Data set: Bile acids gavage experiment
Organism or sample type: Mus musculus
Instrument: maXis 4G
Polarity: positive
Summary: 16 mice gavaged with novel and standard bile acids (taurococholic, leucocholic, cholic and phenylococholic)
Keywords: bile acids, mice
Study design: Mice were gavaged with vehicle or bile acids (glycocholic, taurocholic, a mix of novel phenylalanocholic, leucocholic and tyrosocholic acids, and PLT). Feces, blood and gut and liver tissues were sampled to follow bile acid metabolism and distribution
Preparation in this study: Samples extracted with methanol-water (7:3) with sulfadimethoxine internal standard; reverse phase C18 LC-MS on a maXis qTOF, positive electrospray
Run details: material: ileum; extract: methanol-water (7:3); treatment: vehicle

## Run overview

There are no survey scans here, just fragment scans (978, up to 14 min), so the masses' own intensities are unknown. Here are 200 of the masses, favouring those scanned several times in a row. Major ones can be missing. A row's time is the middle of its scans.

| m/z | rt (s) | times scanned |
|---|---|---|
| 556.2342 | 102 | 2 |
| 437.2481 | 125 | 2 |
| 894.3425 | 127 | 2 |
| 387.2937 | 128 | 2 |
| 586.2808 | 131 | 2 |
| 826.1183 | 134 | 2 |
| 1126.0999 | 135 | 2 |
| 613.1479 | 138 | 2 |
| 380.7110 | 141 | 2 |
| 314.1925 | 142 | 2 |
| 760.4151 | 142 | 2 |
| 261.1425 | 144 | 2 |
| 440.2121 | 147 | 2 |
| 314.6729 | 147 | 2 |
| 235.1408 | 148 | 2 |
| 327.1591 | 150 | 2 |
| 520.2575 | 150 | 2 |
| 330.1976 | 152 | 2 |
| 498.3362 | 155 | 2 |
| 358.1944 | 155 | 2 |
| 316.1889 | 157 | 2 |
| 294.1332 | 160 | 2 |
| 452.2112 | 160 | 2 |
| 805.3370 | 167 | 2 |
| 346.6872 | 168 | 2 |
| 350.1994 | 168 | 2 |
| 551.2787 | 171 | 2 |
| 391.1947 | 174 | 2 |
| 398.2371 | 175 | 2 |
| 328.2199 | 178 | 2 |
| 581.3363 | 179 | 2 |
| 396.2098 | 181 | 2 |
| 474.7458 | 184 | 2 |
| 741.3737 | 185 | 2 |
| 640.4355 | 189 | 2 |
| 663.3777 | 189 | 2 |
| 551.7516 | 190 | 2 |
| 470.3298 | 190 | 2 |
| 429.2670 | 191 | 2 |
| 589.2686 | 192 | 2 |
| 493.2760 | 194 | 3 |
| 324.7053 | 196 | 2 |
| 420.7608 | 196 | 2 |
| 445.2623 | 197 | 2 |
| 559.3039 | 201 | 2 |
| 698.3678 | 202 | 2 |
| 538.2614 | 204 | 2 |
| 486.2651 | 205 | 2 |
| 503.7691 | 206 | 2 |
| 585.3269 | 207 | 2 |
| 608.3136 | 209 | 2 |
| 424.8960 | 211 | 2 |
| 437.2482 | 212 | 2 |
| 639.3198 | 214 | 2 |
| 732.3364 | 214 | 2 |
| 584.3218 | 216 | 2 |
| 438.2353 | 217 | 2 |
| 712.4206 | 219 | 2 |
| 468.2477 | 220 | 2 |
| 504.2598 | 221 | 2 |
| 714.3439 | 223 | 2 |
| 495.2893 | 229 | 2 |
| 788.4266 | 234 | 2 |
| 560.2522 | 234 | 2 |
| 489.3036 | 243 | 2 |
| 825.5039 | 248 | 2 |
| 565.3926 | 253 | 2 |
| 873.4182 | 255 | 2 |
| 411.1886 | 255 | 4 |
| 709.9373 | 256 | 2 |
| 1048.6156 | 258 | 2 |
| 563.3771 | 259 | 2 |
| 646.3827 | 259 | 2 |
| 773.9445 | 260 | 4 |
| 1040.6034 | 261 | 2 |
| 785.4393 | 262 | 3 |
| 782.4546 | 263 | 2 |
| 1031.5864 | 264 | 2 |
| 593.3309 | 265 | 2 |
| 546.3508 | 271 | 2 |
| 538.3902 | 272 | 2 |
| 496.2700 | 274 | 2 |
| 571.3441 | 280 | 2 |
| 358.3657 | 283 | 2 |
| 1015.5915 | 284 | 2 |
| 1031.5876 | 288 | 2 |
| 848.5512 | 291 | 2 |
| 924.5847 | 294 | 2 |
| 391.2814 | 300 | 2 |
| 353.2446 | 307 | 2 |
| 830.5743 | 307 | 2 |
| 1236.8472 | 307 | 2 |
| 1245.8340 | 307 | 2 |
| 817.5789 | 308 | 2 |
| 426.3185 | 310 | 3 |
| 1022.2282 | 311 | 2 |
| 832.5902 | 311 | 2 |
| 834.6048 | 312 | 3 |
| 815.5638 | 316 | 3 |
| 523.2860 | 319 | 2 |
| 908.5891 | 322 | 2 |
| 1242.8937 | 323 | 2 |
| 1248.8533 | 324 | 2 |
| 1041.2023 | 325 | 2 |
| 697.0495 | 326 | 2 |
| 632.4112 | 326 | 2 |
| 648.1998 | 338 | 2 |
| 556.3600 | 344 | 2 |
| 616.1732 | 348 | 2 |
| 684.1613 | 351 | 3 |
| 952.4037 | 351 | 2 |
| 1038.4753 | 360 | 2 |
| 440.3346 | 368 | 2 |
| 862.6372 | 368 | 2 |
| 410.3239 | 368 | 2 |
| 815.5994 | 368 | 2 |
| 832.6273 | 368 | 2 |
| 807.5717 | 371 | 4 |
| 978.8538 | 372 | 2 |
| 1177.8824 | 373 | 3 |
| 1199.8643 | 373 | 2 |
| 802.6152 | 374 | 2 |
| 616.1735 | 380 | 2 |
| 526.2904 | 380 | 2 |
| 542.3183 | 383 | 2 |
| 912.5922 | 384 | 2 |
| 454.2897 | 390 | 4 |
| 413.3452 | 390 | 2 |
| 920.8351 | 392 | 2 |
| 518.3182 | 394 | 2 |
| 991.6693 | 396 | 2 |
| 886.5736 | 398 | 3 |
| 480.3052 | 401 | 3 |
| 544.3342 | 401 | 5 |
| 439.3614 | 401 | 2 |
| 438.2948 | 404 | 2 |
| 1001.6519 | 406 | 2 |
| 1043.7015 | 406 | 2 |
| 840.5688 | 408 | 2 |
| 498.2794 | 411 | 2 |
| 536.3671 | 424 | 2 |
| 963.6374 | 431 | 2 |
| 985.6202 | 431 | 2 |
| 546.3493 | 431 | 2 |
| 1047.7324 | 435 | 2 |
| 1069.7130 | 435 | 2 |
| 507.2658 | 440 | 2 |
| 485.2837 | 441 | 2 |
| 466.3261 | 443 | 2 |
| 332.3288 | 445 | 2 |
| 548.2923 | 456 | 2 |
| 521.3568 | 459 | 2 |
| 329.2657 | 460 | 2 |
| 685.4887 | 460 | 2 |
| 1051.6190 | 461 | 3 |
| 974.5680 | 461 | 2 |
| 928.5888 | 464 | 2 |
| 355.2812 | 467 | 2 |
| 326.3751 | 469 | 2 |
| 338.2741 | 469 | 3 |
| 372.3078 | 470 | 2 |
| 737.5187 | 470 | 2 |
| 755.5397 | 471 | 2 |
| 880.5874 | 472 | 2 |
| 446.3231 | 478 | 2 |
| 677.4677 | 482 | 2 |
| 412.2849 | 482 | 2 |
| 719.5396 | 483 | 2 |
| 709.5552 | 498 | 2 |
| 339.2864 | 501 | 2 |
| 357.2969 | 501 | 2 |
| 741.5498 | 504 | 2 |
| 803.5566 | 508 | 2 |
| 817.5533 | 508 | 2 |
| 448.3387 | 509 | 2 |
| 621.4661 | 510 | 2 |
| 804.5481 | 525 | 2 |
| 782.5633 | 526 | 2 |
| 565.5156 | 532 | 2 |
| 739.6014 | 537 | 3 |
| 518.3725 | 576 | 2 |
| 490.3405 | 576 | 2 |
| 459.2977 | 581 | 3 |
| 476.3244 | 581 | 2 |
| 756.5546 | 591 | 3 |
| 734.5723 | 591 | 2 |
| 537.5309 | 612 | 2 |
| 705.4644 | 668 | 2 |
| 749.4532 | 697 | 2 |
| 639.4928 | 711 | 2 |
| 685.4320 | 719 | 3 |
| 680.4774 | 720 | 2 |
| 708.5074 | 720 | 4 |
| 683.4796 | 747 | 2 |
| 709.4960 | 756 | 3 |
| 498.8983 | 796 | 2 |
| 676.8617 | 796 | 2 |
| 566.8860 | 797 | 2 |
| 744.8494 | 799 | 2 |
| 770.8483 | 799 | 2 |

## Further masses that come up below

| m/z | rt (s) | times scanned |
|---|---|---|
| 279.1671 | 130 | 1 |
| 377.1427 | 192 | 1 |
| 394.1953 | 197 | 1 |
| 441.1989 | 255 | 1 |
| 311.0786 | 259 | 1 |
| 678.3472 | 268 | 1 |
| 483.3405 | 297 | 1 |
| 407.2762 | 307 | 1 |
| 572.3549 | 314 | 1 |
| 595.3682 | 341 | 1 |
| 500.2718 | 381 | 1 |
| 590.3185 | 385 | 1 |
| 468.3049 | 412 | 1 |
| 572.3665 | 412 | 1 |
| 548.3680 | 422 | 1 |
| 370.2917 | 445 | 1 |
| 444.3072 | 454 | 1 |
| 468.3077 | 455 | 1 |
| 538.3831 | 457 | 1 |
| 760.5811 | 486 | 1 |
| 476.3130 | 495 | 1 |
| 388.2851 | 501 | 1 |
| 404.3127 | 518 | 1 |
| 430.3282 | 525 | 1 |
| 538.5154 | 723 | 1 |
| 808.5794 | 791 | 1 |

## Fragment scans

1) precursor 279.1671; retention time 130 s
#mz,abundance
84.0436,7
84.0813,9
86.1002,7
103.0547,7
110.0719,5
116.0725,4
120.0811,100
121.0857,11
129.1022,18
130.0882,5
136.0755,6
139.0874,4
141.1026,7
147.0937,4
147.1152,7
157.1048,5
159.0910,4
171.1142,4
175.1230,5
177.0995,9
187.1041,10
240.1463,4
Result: Assigned ions: 141.1026 C7H13N2O+, 129.1022 C6H13N2O+, 120.0811 C8H10N+, 103.0547 C8H7+, 84.0813 C5H10N+, 84.0436 C4H6NO+. [M+H]+ of C15H22N2O3; a weak lead is Phenylalanylisoleucine, CCC(C)C(NC(=O)C(N)Cc1ccccc1)C(=O)O or something close to it. Class: Carboxylic acids and derivatives.

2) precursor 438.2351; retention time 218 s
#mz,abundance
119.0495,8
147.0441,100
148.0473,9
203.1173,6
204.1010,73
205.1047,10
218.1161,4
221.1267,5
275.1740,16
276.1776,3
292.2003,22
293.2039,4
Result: Assigned product ions: 292.2003 C16H26N3O2+, 204.1010 C12H14NO2+, 147.0441 C9H7O2+. [M+H]+ of Dicoumaroyl Spermidine (C25H31N3O4); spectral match. C(=Cc1ccc(O)cc1)C(=O)NCCCNCCCCNC(=O)C=Cc1ccc(O)cc1. (Benzene and substituted derivatives)

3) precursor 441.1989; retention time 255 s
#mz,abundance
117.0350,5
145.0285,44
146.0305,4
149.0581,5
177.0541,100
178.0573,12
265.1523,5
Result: Assigned product ions: 177.0541 C10H9O3+, 145.0285 C9H5O2+. C24H28N2O6, [M+H]+: Diferuloyl putrescine or an isomer (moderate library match). COc1cc(C=CC(=O)NCCCCNC(=O)C=Cc2ccc(O)c(OC)c2)ccc1O. (Benzenoids > Phenols)

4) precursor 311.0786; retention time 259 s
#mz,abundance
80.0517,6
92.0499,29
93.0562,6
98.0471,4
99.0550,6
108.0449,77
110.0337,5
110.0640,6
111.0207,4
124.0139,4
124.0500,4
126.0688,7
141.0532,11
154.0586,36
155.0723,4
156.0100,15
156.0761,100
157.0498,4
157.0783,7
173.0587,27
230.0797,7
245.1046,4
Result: Assigned ions: 156.0761 C6H10N3O2+, 108.0449 C6H6NO+, 92.0499 C6H6N+. [M+H]+ of C12H14N4O4S, probably Sulfadimethoxine, COc1cc(NS(=O)(=O)c2ccc(N)cc2)nc(OC)n1. Class: Benzene and substituted derivatives.
Ranked candidates for C12H14N4O4S [M+H]+:
- Sulfadimethoxine, COc1cc(NS(=O)(=O)c2ccc(N)cc2)nc(OC)n1: 0.73
- sulphamoprine, COc1cc(OC)nc(NS(=O)(=O)c2ccc(N)cc2)n1: 0.09
- Sulfadoxine, COc1ncnc(NS(=O)(=O)c2ccc(N)cc2)c1OC: 0.05
- none of these: 0.13

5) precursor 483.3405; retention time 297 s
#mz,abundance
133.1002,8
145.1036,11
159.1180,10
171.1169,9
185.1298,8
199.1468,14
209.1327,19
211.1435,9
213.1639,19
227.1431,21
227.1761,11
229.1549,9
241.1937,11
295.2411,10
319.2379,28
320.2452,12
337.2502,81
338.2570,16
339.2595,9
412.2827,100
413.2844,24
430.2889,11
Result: Assigned product ions: 412.2827 C26H38NO3+, 337.2502 C19H33N2O3+. Level 3: C26H43NO6 | [M+NH4]+ | glycocholic acid or isomer | CC(CCC(=O)NCC(=O)O)C1CCC2C3C(O)CC4CC(O)CCC4(C)C3CC(O)C12C. Class: Lipids and lipid-like molecules / Steroids and steroid derivatives.

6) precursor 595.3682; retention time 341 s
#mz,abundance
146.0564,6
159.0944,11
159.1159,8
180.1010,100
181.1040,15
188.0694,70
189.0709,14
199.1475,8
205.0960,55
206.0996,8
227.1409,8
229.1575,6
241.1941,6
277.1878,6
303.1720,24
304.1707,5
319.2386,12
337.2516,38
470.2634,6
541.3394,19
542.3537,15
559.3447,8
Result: Neutral losses: 3 H2O to 541.3394. Assigned product ions: 337.2516 C24H33O+, 319.2386 C19H31N2O2+, 303.1720 C17H23N2O3+, 205.0960 C11H13N2O2+, 188.0694 C11H10NO2+, 180.1010 C10H14NO2+. [M+H]+ of C35H50N2O6; best candidate, uncertain: Trp-CA, CC(CCC(=O)NC(Cc1c[nH]c2ccccc12)C(=O)O)C1CCC2C3C(O)CC4CC(O)CCC4(C)C3CC(O)C12C. Class: Steroids and steroid derivatives.
Ranked candidates for C35H50N2O6 [M+H]+:
- Trp-CA, CC(CCC(=O)NC(Cc1c[nH]c2ccccc12)C(=O)O)C1CCC2C3C(O)CC4CC(O)CCC4(C)C3CC(O)C12C: 0.56
- none of these: 0.44

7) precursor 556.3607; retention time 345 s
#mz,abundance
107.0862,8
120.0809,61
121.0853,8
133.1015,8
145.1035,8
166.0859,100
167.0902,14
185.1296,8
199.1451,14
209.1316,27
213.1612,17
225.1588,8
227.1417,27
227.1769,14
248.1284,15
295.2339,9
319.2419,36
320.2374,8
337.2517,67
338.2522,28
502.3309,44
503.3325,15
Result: Fragments: 502.3309 C33H44NO3+, 337.2517 C24H33O+, 166.0859 C9H12NO2+, 120.0809 C8H10N+. Phe-CA, C33H49NO6, [M+H]+, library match (level 2). SMILES N(C(=O)CCC(C)C1CCC2C3C(O)CC4CC(O)CCC4(C)C3CC(O)C12C)C(Cc1ccccc1)C(=O)O

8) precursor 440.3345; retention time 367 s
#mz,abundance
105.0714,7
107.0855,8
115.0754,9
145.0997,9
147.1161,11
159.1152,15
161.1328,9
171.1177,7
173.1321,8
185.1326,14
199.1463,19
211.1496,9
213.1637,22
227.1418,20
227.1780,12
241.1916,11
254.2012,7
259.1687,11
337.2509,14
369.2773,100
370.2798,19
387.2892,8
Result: Assigned product ions: 369.2773 C25H37O2+, 213.1637 C16H21+. Likely Cholic Acid, Methyl Ester, COC(=O)CCC(C)C1CCC2C3C(O)CC4CC(O)CCC4(C)C3CC(O)C12C or a close isomer (C25H42O5, [M+NH4]+). Class: Steroids and steroid derivatives.
Ranked candidates for C25H42O5 [M+NH4]+:
- Cholic Acid, Methyl Ester, COC(=O)CCC(C)C1CCC2C3C(O)CC4CC(O)CCC4(C)C3CC(O)C12C: 0.09
- COC(=O)CCC(C)C1CC(O)C2C3C(O)CC4CC(O)CCC4(C)C3CCC12C: 0.06
- none of these: 0.85

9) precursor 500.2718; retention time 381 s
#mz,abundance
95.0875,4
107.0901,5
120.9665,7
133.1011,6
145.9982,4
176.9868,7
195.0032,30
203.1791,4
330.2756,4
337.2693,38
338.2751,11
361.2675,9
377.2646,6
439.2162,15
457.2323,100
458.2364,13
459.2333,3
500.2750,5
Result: Assigned ions: 457.2323 C21H39NaO7P+, 337.2693 C19H38NaO3+, 195.0032 C3H9NaO6P+, 133.1011 C10H13+. Tentatively the lipid LPE 18:2 (C23H44NO7P, [M+Na]+).

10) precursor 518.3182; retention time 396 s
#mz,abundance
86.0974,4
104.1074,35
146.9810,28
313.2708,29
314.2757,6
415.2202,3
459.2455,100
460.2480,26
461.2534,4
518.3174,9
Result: Assigned ions: 459.2455 C21H41NaO7P+, 104.1074 C5H14NO+. [M+Na]+ of C24H50NO7P. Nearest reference: LPC 16:0; the fit is partial. Compound class: lysophosphatidylcholine.

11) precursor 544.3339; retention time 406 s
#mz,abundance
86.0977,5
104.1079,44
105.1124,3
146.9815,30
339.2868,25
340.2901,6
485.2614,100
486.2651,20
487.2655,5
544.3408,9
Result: Losses: C3H9N (trimethylamine) to 485.2614. Characteristic ions: 104.1079 choline. Tentative: LPC 18:1 (C26H52NO7P, [M+Na]+). Compound class: lysophosphatidylcholine.

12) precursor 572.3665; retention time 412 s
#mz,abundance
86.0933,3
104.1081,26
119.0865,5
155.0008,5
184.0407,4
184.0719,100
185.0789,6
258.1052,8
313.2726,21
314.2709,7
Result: Assigned product ions: 314.2709 C18H36NO3+, 313.2726 C19H37O3+. Fragments are those of a lysophosphatidylcholine. Mass fits LPC 22:4, C30H54NO7P, as [M+H]+.

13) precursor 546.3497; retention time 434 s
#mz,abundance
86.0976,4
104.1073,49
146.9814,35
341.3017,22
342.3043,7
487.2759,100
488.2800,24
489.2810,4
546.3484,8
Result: Characteristic ions: 104.1073 choline. Lipid LPC 18:0 (C26H54NO7P, [M+Na]+), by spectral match. Belongs to lysophosphatidylcholine.

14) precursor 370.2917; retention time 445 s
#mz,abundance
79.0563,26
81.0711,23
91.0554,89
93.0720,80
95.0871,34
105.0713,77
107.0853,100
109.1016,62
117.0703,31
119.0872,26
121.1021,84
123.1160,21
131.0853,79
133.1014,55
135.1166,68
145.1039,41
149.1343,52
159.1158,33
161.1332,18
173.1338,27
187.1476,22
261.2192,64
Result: Assigned product ions: 131.0853 C10H11+, 121.1021 C9H13+, 107.0853 C8H11+. Tentatively the lipid MG 18:3 (C21H36O4, [M+NH4]+).

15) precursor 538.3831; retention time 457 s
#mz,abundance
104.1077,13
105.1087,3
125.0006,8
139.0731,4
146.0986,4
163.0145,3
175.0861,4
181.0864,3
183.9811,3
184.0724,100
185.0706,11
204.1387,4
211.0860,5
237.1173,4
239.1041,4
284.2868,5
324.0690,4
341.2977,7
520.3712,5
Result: Fragments: 184.0724 C5H15NO4P+, 104.1077 C5H14NO+. Level 3: LPC 19:0 | C27H56NO7P | [M+H]+.

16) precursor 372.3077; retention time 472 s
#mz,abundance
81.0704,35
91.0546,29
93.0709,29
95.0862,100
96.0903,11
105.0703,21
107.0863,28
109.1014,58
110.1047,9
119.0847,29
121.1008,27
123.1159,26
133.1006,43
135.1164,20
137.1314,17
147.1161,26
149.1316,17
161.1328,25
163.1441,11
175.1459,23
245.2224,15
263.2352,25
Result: Fragment formulas: 133.1006 C10H13+, 109.1014 C8H13+, 95.0862 C7H11+. C21H38O4, seen as [M+NH4]+: MG 18:2. Class: monoacylglycerol.

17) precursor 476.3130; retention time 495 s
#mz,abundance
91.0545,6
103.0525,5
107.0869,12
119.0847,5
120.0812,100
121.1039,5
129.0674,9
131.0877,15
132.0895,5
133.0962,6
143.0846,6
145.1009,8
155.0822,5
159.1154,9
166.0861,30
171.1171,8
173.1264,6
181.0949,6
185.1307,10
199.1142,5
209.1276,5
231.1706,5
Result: Tentatively the lipid FA 22:6 amide of phenylalanine (C31H41NO3, [M+H]+). A better scan would help confirm this.

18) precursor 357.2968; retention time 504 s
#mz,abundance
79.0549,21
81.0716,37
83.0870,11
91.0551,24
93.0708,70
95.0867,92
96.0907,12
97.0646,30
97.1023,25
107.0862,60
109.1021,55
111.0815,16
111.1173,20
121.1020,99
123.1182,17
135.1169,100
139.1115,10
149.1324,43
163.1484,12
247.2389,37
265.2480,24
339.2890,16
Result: Assigned ions: 149.1324 C11H17+, 135.1169 C10H15+, 121.1020 C9H13+, 109.1021 C8H13+, 107.0862 C8H11+, 93.0708 C7H9+. MG 18:1, C21H40O4, [M+H]+ (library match). (monoacylglycerol)

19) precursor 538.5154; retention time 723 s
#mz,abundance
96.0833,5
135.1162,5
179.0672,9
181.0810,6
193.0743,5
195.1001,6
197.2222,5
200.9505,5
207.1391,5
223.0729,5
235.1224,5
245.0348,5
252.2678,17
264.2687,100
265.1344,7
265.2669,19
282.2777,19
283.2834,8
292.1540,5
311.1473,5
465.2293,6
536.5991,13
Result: Assigned product ions: 282.2777 C18H36NO+, 264.2687 C18H34N+, 252.2678 C17H34N+, 207.1391 C13H19O2+, 135.1162 C10H15+. [M+H]+ of Cer 18:1;O2/16:0, C34H67NO3 (rule-based lipid annotation).

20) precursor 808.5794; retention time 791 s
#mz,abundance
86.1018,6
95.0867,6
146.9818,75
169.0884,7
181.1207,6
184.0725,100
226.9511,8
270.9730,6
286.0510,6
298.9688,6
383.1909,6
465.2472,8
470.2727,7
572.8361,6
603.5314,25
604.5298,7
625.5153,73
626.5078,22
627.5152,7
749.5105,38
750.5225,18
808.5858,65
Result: Neutral losses: C3H9N to 749.5105. Fragments: 749.5105 C43H74O8P+, 627.5152 C44H67O2+, 604.5298 C38H70NO4+, 603.5314 C39H71O4+, 184.0725 C5H15NO4P+. Likely the lipid PC 38:5 (C46H82NO8P, [M+H]+).

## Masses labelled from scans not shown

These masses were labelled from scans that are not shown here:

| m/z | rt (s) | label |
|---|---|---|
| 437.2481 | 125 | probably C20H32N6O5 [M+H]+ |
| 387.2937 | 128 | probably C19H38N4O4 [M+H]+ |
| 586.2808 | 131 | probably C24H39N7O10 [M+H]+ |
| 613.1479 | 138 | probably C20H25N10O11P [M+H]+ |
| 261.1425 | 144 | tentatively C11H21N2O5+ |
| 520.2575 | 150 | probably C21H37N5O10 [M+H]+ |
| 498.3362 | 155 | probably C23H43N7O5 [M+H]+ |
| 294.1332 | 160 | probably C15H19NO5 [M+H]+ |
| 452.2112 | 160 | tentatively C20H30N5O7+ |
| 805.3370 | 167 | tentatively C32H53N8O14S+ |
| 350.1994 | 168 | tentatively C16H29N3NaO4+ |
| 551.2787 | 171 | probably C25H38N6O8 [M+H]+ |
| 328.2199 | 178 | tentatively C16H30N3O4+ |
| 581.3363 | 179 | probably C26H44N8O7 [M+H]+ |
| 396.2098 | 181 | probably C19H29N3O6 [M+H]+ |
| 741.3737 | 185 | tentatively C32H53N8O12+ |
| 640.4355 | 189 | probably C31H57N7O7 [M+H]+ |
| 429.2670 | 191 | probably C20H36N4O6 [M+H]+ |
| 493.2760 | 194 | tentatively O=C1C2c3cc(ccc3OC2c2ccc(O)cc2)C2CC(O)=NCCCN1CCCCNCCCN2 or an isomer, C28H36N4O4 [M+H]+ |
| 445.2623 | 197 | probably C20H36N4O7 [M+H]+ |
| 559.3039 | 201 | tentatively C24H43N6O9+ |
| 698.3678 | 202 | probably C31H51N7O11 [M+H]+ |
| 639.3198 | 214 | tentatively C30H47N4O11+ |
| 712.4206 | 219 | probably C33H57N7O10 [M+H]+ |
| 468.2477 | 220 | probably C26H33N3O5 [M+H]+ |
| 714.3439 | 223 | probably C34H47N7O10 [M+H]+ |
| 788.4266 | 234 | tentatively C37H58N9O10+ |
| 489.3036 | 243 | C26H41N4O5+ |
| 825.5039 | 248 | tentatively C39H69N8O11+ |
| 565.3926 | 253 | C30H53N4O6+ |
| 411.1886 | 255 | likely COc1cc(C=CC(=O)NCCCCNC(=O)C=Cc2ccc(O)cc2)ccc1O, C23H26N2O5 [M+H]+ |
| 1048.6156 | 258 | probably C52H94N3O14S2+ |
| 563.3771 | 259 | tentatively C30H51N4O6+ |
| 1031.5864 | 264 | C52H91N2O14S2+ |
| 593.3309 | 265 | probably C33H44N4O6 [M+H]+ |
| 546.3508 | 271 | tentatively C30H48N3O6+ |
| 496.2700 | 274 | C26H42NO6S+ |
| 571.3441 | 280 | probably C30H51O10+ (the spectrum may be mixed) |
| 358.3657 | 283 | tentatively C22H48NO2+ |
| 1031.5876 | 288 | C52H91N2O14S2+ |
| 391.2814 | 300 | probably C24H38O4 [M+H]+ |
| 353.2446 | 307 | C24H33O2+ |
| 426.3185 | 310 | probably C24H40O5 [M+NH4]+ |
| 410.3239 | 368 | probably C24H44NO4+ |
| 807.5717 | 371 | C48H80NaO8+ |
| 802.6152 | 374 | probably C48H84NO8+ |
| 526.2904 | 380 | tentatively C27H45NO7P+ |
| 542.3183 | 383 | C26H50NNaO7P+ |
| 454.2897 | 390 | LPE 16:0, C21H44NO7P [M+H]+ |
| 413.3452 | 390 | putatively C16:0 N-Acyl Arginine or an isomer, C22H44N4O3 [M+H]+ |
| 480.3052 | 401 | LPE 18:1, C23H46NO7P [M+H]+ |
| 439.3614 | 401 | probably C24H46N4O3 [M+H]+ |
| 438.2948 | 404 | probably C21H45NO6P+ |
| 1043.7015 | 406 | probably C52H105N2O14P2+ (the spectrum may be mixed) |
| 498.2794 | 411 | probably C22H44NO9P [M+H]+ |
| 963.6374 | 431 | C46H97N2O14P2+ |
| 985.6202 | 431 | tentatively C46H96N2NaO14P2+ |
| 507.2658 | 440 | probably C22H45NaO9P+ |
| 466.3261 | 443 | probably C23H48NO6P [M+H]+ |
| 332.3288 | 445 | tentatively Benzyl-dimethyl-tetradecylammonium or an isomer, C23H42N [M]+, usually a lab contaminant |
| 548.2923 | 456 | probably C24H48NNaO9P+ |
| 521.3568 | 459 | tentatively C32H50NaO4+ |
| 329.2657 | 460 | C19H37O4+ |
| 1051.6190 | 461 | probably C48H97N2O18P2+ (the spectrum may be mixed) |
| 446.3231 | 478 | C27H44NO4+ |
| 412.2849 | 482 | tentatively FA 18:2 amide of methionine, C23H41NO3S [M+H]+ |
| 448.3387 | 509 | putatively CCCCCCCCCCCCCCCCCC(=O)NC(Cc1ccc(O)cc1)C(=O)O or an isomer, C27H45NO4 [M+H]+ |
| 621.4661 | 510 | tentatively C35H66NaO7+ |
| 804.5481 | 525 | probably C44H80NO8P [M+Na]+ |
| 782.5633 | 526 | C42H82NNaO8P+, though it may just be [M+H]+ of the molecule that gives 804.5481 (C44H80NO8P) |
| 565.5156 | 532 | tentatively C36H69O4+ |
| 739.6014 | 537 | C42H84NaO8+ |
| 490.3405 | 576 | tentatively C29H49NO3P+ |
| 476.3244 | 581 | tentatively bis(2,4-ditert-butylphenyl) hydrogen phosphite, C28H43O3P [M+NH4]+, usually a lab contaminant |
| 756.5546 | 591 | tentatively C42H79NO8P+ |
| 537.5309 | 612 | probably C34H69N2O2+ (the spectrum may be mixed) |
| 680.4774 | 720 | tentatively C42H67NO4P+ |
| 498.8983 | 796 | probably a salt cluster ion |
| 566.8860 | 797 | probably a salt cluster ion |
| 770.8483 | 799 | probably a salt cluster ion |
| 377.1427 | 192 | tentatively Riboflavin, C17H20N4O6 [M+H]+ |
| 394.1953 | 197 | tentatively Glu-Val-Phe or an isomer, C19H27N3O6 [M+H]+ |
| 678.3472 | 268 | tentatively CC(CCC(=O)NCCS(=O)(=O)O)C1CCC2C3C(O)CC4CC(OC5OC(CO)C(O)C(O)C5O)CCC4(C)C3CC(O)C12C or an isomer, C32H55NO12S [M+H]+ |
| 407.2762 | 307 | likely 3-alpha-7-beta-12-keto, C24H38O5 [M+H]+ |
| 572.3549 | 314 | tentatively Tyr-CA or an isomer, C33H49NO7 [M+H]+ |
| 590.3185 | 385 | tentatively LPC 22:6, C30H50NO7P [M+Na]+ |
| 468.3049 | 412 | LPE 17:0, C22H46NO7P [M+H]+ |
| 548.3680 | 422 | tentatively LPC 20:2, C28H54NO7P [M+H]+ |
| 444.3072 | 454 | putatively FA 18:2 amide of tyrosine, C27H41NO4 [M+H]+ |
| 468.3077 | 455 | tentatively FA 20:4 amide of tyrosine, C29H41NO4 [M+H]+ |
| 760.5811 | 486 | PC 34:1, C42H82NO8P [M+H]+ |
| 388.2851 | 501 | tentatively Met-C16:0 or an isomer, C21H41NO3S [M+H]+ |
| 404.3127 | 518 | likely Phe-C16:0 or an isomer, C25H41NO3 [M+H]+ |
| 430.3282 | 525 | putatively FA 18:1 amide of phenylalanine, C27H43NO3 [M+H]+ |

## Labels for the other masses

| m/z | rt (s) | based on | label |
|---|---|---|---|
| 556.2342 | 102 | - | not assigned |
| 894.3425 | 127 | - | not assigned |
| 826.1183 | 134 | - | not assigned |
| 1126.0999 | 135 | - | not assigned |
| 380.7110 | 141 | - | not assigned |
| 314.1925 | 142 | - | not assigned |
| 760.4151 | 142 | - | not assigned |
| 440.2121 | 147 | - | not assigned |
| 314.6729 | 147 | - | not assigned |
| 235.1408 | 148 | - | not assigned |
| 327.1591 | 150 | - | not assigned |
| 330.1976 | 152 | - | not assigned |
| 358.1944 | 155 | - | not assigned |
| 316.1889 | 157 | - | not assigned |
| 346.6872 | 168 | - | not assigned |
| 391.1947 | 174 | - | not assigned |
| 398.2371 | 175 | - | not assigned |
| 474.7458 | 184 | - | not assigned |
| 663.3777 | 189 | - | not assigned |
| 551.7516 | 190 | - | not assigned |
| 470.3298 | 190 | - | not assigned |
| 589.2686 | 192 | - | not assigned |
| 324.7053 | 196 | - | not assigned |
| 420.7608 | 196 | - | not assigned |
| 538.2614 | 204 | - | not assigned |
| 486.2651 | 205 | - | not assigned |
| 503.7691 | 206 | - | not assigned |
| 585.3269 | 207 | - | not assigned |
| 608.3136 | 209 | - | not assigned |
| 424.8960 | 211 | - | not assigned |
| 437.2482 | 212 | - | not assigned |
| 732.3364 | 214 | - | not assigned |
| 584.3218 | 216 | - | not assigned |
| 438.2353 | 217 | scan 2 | putatively Dicoumaroyl Spermidine, C25H31N3O4 [M+H]+ |
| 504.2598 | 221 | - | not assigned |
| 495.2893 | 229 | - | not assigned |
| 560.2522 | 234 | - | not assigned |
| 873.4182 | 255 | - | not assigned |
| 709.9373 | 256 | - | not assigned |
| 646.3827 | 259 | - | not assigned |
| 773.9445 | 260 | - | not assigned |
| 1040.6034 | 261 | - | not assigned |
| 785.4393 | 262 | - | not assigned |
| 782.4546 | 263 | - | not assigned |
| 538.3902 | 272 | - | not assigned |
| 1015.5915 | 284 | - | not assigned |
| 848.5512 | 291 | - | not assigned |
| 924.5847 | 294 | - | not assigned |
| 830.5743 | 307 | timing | probably [2M+NH4]+ of the molecule that gives 407.2762 (likely 3-alpha-7-beta-12-keto) |
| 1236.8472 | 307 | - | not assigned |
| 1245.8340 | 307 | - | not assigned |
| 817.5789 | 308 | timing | probably [2M+H]+ of the molecule that gives 426.3185 (C24H40O5) |
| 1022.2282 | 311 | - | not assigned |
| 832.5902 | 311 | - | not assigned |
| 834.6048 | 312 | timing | probably [2M+NH4]+ of the molecule that gives 426.3185 (C24H40O5) |
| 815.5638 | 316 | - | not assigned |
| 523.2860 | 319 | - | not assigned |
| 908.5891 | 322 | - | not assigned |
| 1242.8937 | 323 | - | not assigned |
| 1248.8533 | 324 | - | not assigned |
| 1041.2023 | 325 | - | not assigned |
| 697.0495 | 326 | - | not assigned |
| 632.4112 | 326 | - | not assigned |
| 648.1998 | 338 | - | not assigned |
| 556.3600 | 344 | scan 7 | putatively Phe-CA, C33H49NO6 [M+H]+ |
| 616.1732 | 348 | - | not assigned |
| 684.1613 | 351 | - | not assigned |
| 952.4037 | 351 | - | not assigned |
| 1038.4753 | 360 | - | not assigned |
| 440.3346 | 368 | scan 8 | likely Cholic Acid, Methyl Ester or an isomer, C25H42O5 [M+NH4]+ |
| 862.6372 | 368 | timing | probably [2M+NH4]+ of the molecule that gives 440.3346 (likely Cholic Acid, Methyl Ester or an isomer) |
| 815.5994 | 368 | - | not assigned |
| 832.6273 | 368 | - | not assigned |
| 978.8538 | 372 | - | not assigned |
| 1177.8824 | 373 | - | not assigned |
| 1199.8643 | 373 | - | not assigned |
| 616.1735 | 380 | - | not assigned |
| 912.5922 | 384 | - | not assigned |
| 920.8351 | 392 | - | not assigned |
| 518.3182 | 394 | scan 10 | tentatively LPC 16:0 or an isomer, C24H50NO7P [M+Na]+ |
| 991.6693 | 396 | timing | probably [2M+H]+ of the molecule that gives 518.3182 (tentatively LPC 16:0 or an isomer) |
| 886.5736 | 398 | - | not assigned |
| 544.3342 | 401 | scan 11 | tentatively LPC 18:1 or an isomer, C26H52NO7P [M+Na]+ |
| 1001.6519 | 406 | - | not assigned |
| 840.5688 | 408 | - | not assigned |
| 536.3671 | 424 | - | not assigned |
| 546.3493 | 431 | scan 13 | putatively LPC 18:0, C26H54NO7P [M+Na]+ |
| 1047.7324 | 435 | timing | probably [2M+H]+ of the molecule that gives 546.3493 (putatively LPC 18:0) |
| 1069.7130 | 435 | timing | probably [2M+Na]+ of the molecule that gives 546.3493 (putatively LPC 18:0) |
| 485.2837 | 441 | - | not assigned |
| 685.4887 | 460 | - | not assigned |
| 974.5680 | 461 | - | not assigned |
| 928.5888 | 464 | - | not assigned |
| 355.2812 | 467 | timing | probably [M+H]+ of the molecule that gives 372.3078 (putatively MG 18:2) |
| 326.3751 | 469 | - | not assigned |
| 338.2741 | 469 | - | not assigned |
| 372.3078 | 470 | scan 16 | putatively MG 18:2, C21H38O4 [M+NH4]+ |
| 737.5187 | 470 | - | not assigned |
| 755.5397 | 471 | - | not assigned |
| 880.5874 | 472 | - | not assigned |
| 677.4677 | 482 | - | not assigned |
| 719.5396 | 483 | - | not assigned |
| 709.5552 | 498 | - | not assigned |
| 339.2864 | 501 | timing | probably [M+H-H2O]+ of the molecule that gives 357.2969 (putatively MG 18:1) |
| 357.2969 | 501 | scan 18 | putatively MG 18:1, C21H40O4 [M+H]+ |
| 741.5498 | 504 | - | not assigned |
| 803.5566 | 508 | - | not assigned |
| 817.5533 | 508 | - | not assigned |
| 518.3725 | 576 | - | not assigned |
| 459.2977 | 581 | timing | probably [M+H]+ of the molecule that gives 476.3244 (C28H43O3P), usually a lab contaminant |
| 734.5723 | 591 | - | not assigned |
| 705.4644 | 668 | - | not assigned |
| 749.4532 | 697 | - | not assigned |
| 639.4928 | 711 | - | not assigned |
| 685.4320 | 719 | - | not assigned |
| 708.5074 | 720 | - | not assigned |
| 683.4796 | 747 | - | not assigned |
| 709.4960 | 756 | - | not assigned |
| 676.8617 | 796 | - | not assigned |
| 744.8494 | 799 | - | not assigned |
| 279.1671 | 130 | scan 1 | tentatively Phenylalanylisoleucine or an isomer, C15H22N2O3 [M+H]+ |
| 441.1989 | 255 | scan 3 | tentatively Diferuloyl putrescine or an isomer, C24H28N2O6 [M+H]+ |
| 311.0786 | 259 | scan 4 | likely Sulfadimethoxine, C12H14N4O4S [M+H]+, often an added standard |
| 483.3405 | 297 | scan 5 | tentatively glycocholic acid or an isomer, C26H43NO6 [M+NH4]+ |
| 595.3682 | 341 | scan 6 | tentatively Trp-CA, C35H50N2O6 [M+H]+ |
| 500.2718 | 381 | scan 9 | tentatively LPE 18:2, C23H44NO7P [M+Na]+ |
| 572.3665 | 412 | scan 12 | LPC 22:4, C30H54NO7P [M+H]+ |
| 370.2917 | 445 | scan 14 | tentatively MG 18:3, C21H36O4 [M+NH4]+ |
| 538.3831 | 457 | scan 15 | LPC 19:0, C27H56NO7P [M+H]+ |
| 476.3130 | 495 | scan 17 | tentatively FA 22:6 amide of phenylalanine, C31H41NO3 [M+H]+ |
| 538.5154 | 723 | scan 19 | Cer 18:1;O2/16:0, C34H67NO3 [M+H]+ |
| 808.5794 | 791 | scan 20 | likely PC 38:5, C46H82NO8P [M+H]+ |

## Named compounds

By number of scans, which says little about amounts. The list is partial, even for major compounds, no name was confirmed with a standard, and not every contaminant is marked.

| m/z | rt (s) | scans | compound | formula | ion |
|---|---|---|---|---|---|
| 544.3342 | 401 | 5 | tentatively LPC 18:1 or an isomer | C26H52NO7P | [M+Na]+ |
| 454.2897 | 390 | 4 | LPE 16:0 | C21H44NO7P | [M+H]+ |
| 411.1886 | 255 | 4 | likely COc1cc(C=CC(=O)NCCCCNC(=O)C=Cc2ccc(O)cc2)ccc1O | C23H26N2O5 | [M+H]+ |
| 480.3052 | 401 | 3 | LPE 18:1 | C23H46NO7P | [M+H]+ |
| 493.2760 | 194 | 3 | tentatively O=C1C2c3cc(ccc3OC2c2ccc(O)cc2)C2CC(O)=NCCCN1CCCCNCCCN2 or an isomer | C28H36N4O4 | [M+H]+ |
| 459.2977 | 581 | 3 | tentatively bis(2,4-ditert-butylphenyl) hydrogen phosphite, usually a lab contaminant | C28H43O3P | probably [M+H]+ |
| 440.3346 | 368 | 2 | likely Cholic Acid, Methyl Ester or an isomer | C25H42O5 | [M+NH4]+ |
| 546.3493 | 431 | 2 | putatively LPC 18:0 | C26H54NO7P | [M+Na]+ |
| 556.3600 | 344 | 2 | putatively Phe-CA | C33H49NO6 | [M+H]+ |
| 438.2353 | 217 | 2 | putatively Dicoumaroyl Spermidine | C25H31N3O4 | [M+H]+ |
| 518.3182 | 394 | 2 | tentatively LPC 16:0 or an isomer | C24H50NO7P | [M+Na]+ |
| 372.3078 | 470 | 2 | putatively MG 18:2 | C21H38O4 | [M+NH4]+ |
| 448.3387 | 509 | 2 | putatively CCCCCCCCCCCCCCCCCC(=O)NC(Cc1ccc(O)cc1)C(=O)O or an isomer | C27H45NO4 | [M+H]+ |
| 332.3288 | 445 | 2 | tentatively Benzyl-dimethyl-tetradecylammonium or an isomer, usually a lab contaminant | C23H42N | [M]+ |
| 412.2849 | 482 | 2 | tentatively FA 18:2 amide of methionine | C23H41NO3S | [M+H]+ |
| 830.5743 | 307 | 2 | likely 3-alpha-7-beta-12-keto | C24H38O5 | probably [2M+NH4]+ |
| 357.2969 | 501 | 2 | putatively MG 18:1 | C21H40O4 | [M+H]+ |
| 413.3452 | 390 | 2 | putatively C16:0 N-Acyl Arginine or an isomer | C22H44N4O3 | [M+H]+ |
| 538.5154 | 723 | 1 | Cer 18:1;O2/16:0 | C34H67NO3 | [M+H]+ |
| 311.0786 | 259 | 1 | likely Sulfadimethoxine, often an added standard | C12H14N4O4S | [M+H]+ |
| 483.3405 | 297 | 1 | tentatively glycocholic acid or an isomer | C26H43NO6 | [M+NH4]+ |
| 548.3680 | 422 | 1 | tentatively LPC 20:2 | C28H54NO7P | [M+H]+ |
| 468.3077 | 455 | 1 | tentatively FA 20:4 amide of tyrosine | C29H41NO4 | [M+H]+ |
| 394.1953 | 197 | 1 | tentatively Glu-Val-Phe or an isomer | C19H27N3O6 | [M+H]+ |
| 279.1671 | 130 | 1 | tentatively Phenylalanylisoleucine or an isomer | C15H22N2O3 | [M+H]+ |
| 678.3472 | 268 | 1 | tentatively CC(CCC(=O)NCCS(=O)(=O)O)C1CCC2C3C(O)CC4CC(OC5OC(CO)C(O)C(O)C5O)CCC4(C)C3CC(O)C12C or an isomer | C32H55NO12S | [M+H]+ |
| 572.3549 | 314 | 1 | tentatively Tyr-CA or an isomer | C33H49NO7 | [M+H]+ |
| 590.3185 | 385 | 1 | tentatively LPC 22:6 | C30H50NO7P | [M+Na]+ |
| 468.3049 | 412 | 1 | LPE 17:0 | C22H46NO7P | [M+H]+ |
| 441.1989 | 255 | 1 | tentatively Diferuloyl putrescine or an isomer | C24H28N2O6 | [M+H]+ |
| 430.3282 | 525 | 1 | putatively FA 18:1 amide of phenylalanine | C27H43NO3 | [M+H]+ |
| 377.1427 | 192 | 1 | tentatively Riboflavin | C17H20N4O6 | [M+H]+ |
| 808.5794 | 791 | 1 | likely PC 38:5 | C46H82NO8P | [M+H]+ |
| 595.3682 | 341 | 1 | tentatively Trp-CA | C35H50N2O6 | [M+H]+ |
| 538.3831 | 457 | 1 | LPC 19:0 | C27H56NO7P | [M+H]+ |
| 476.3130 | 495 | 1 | tentatively FA 22:6 amide of phenylalanine | C31H41NO3 | [M+H]+ |
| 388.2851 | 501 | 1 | tentatively Met-C16:0 or an isomer | C21H41NO3S | [M+H]+ |
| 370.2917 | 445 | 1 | tentatively MG 18:3 | C21H36O4 | [M+NH4]+ |
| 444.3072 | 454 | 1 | putatively FA 18:2 amide of tyrosine | C27H41NO4 | [M+H]+ |
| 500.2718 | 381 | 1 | tentatively LPE 18:2 | C23H44NO7P | [M+Na]+ |
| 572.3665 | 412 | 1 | LPC 22:4 | C30H54NO7P | [M+H]+ |
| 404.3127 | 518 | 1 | likely Phe-C16:0 or an isomer | C25H41NO3 | [M+H]+ |
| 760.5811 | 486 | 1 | PC 34:1 | C42H82NO8P | [M+H]+ |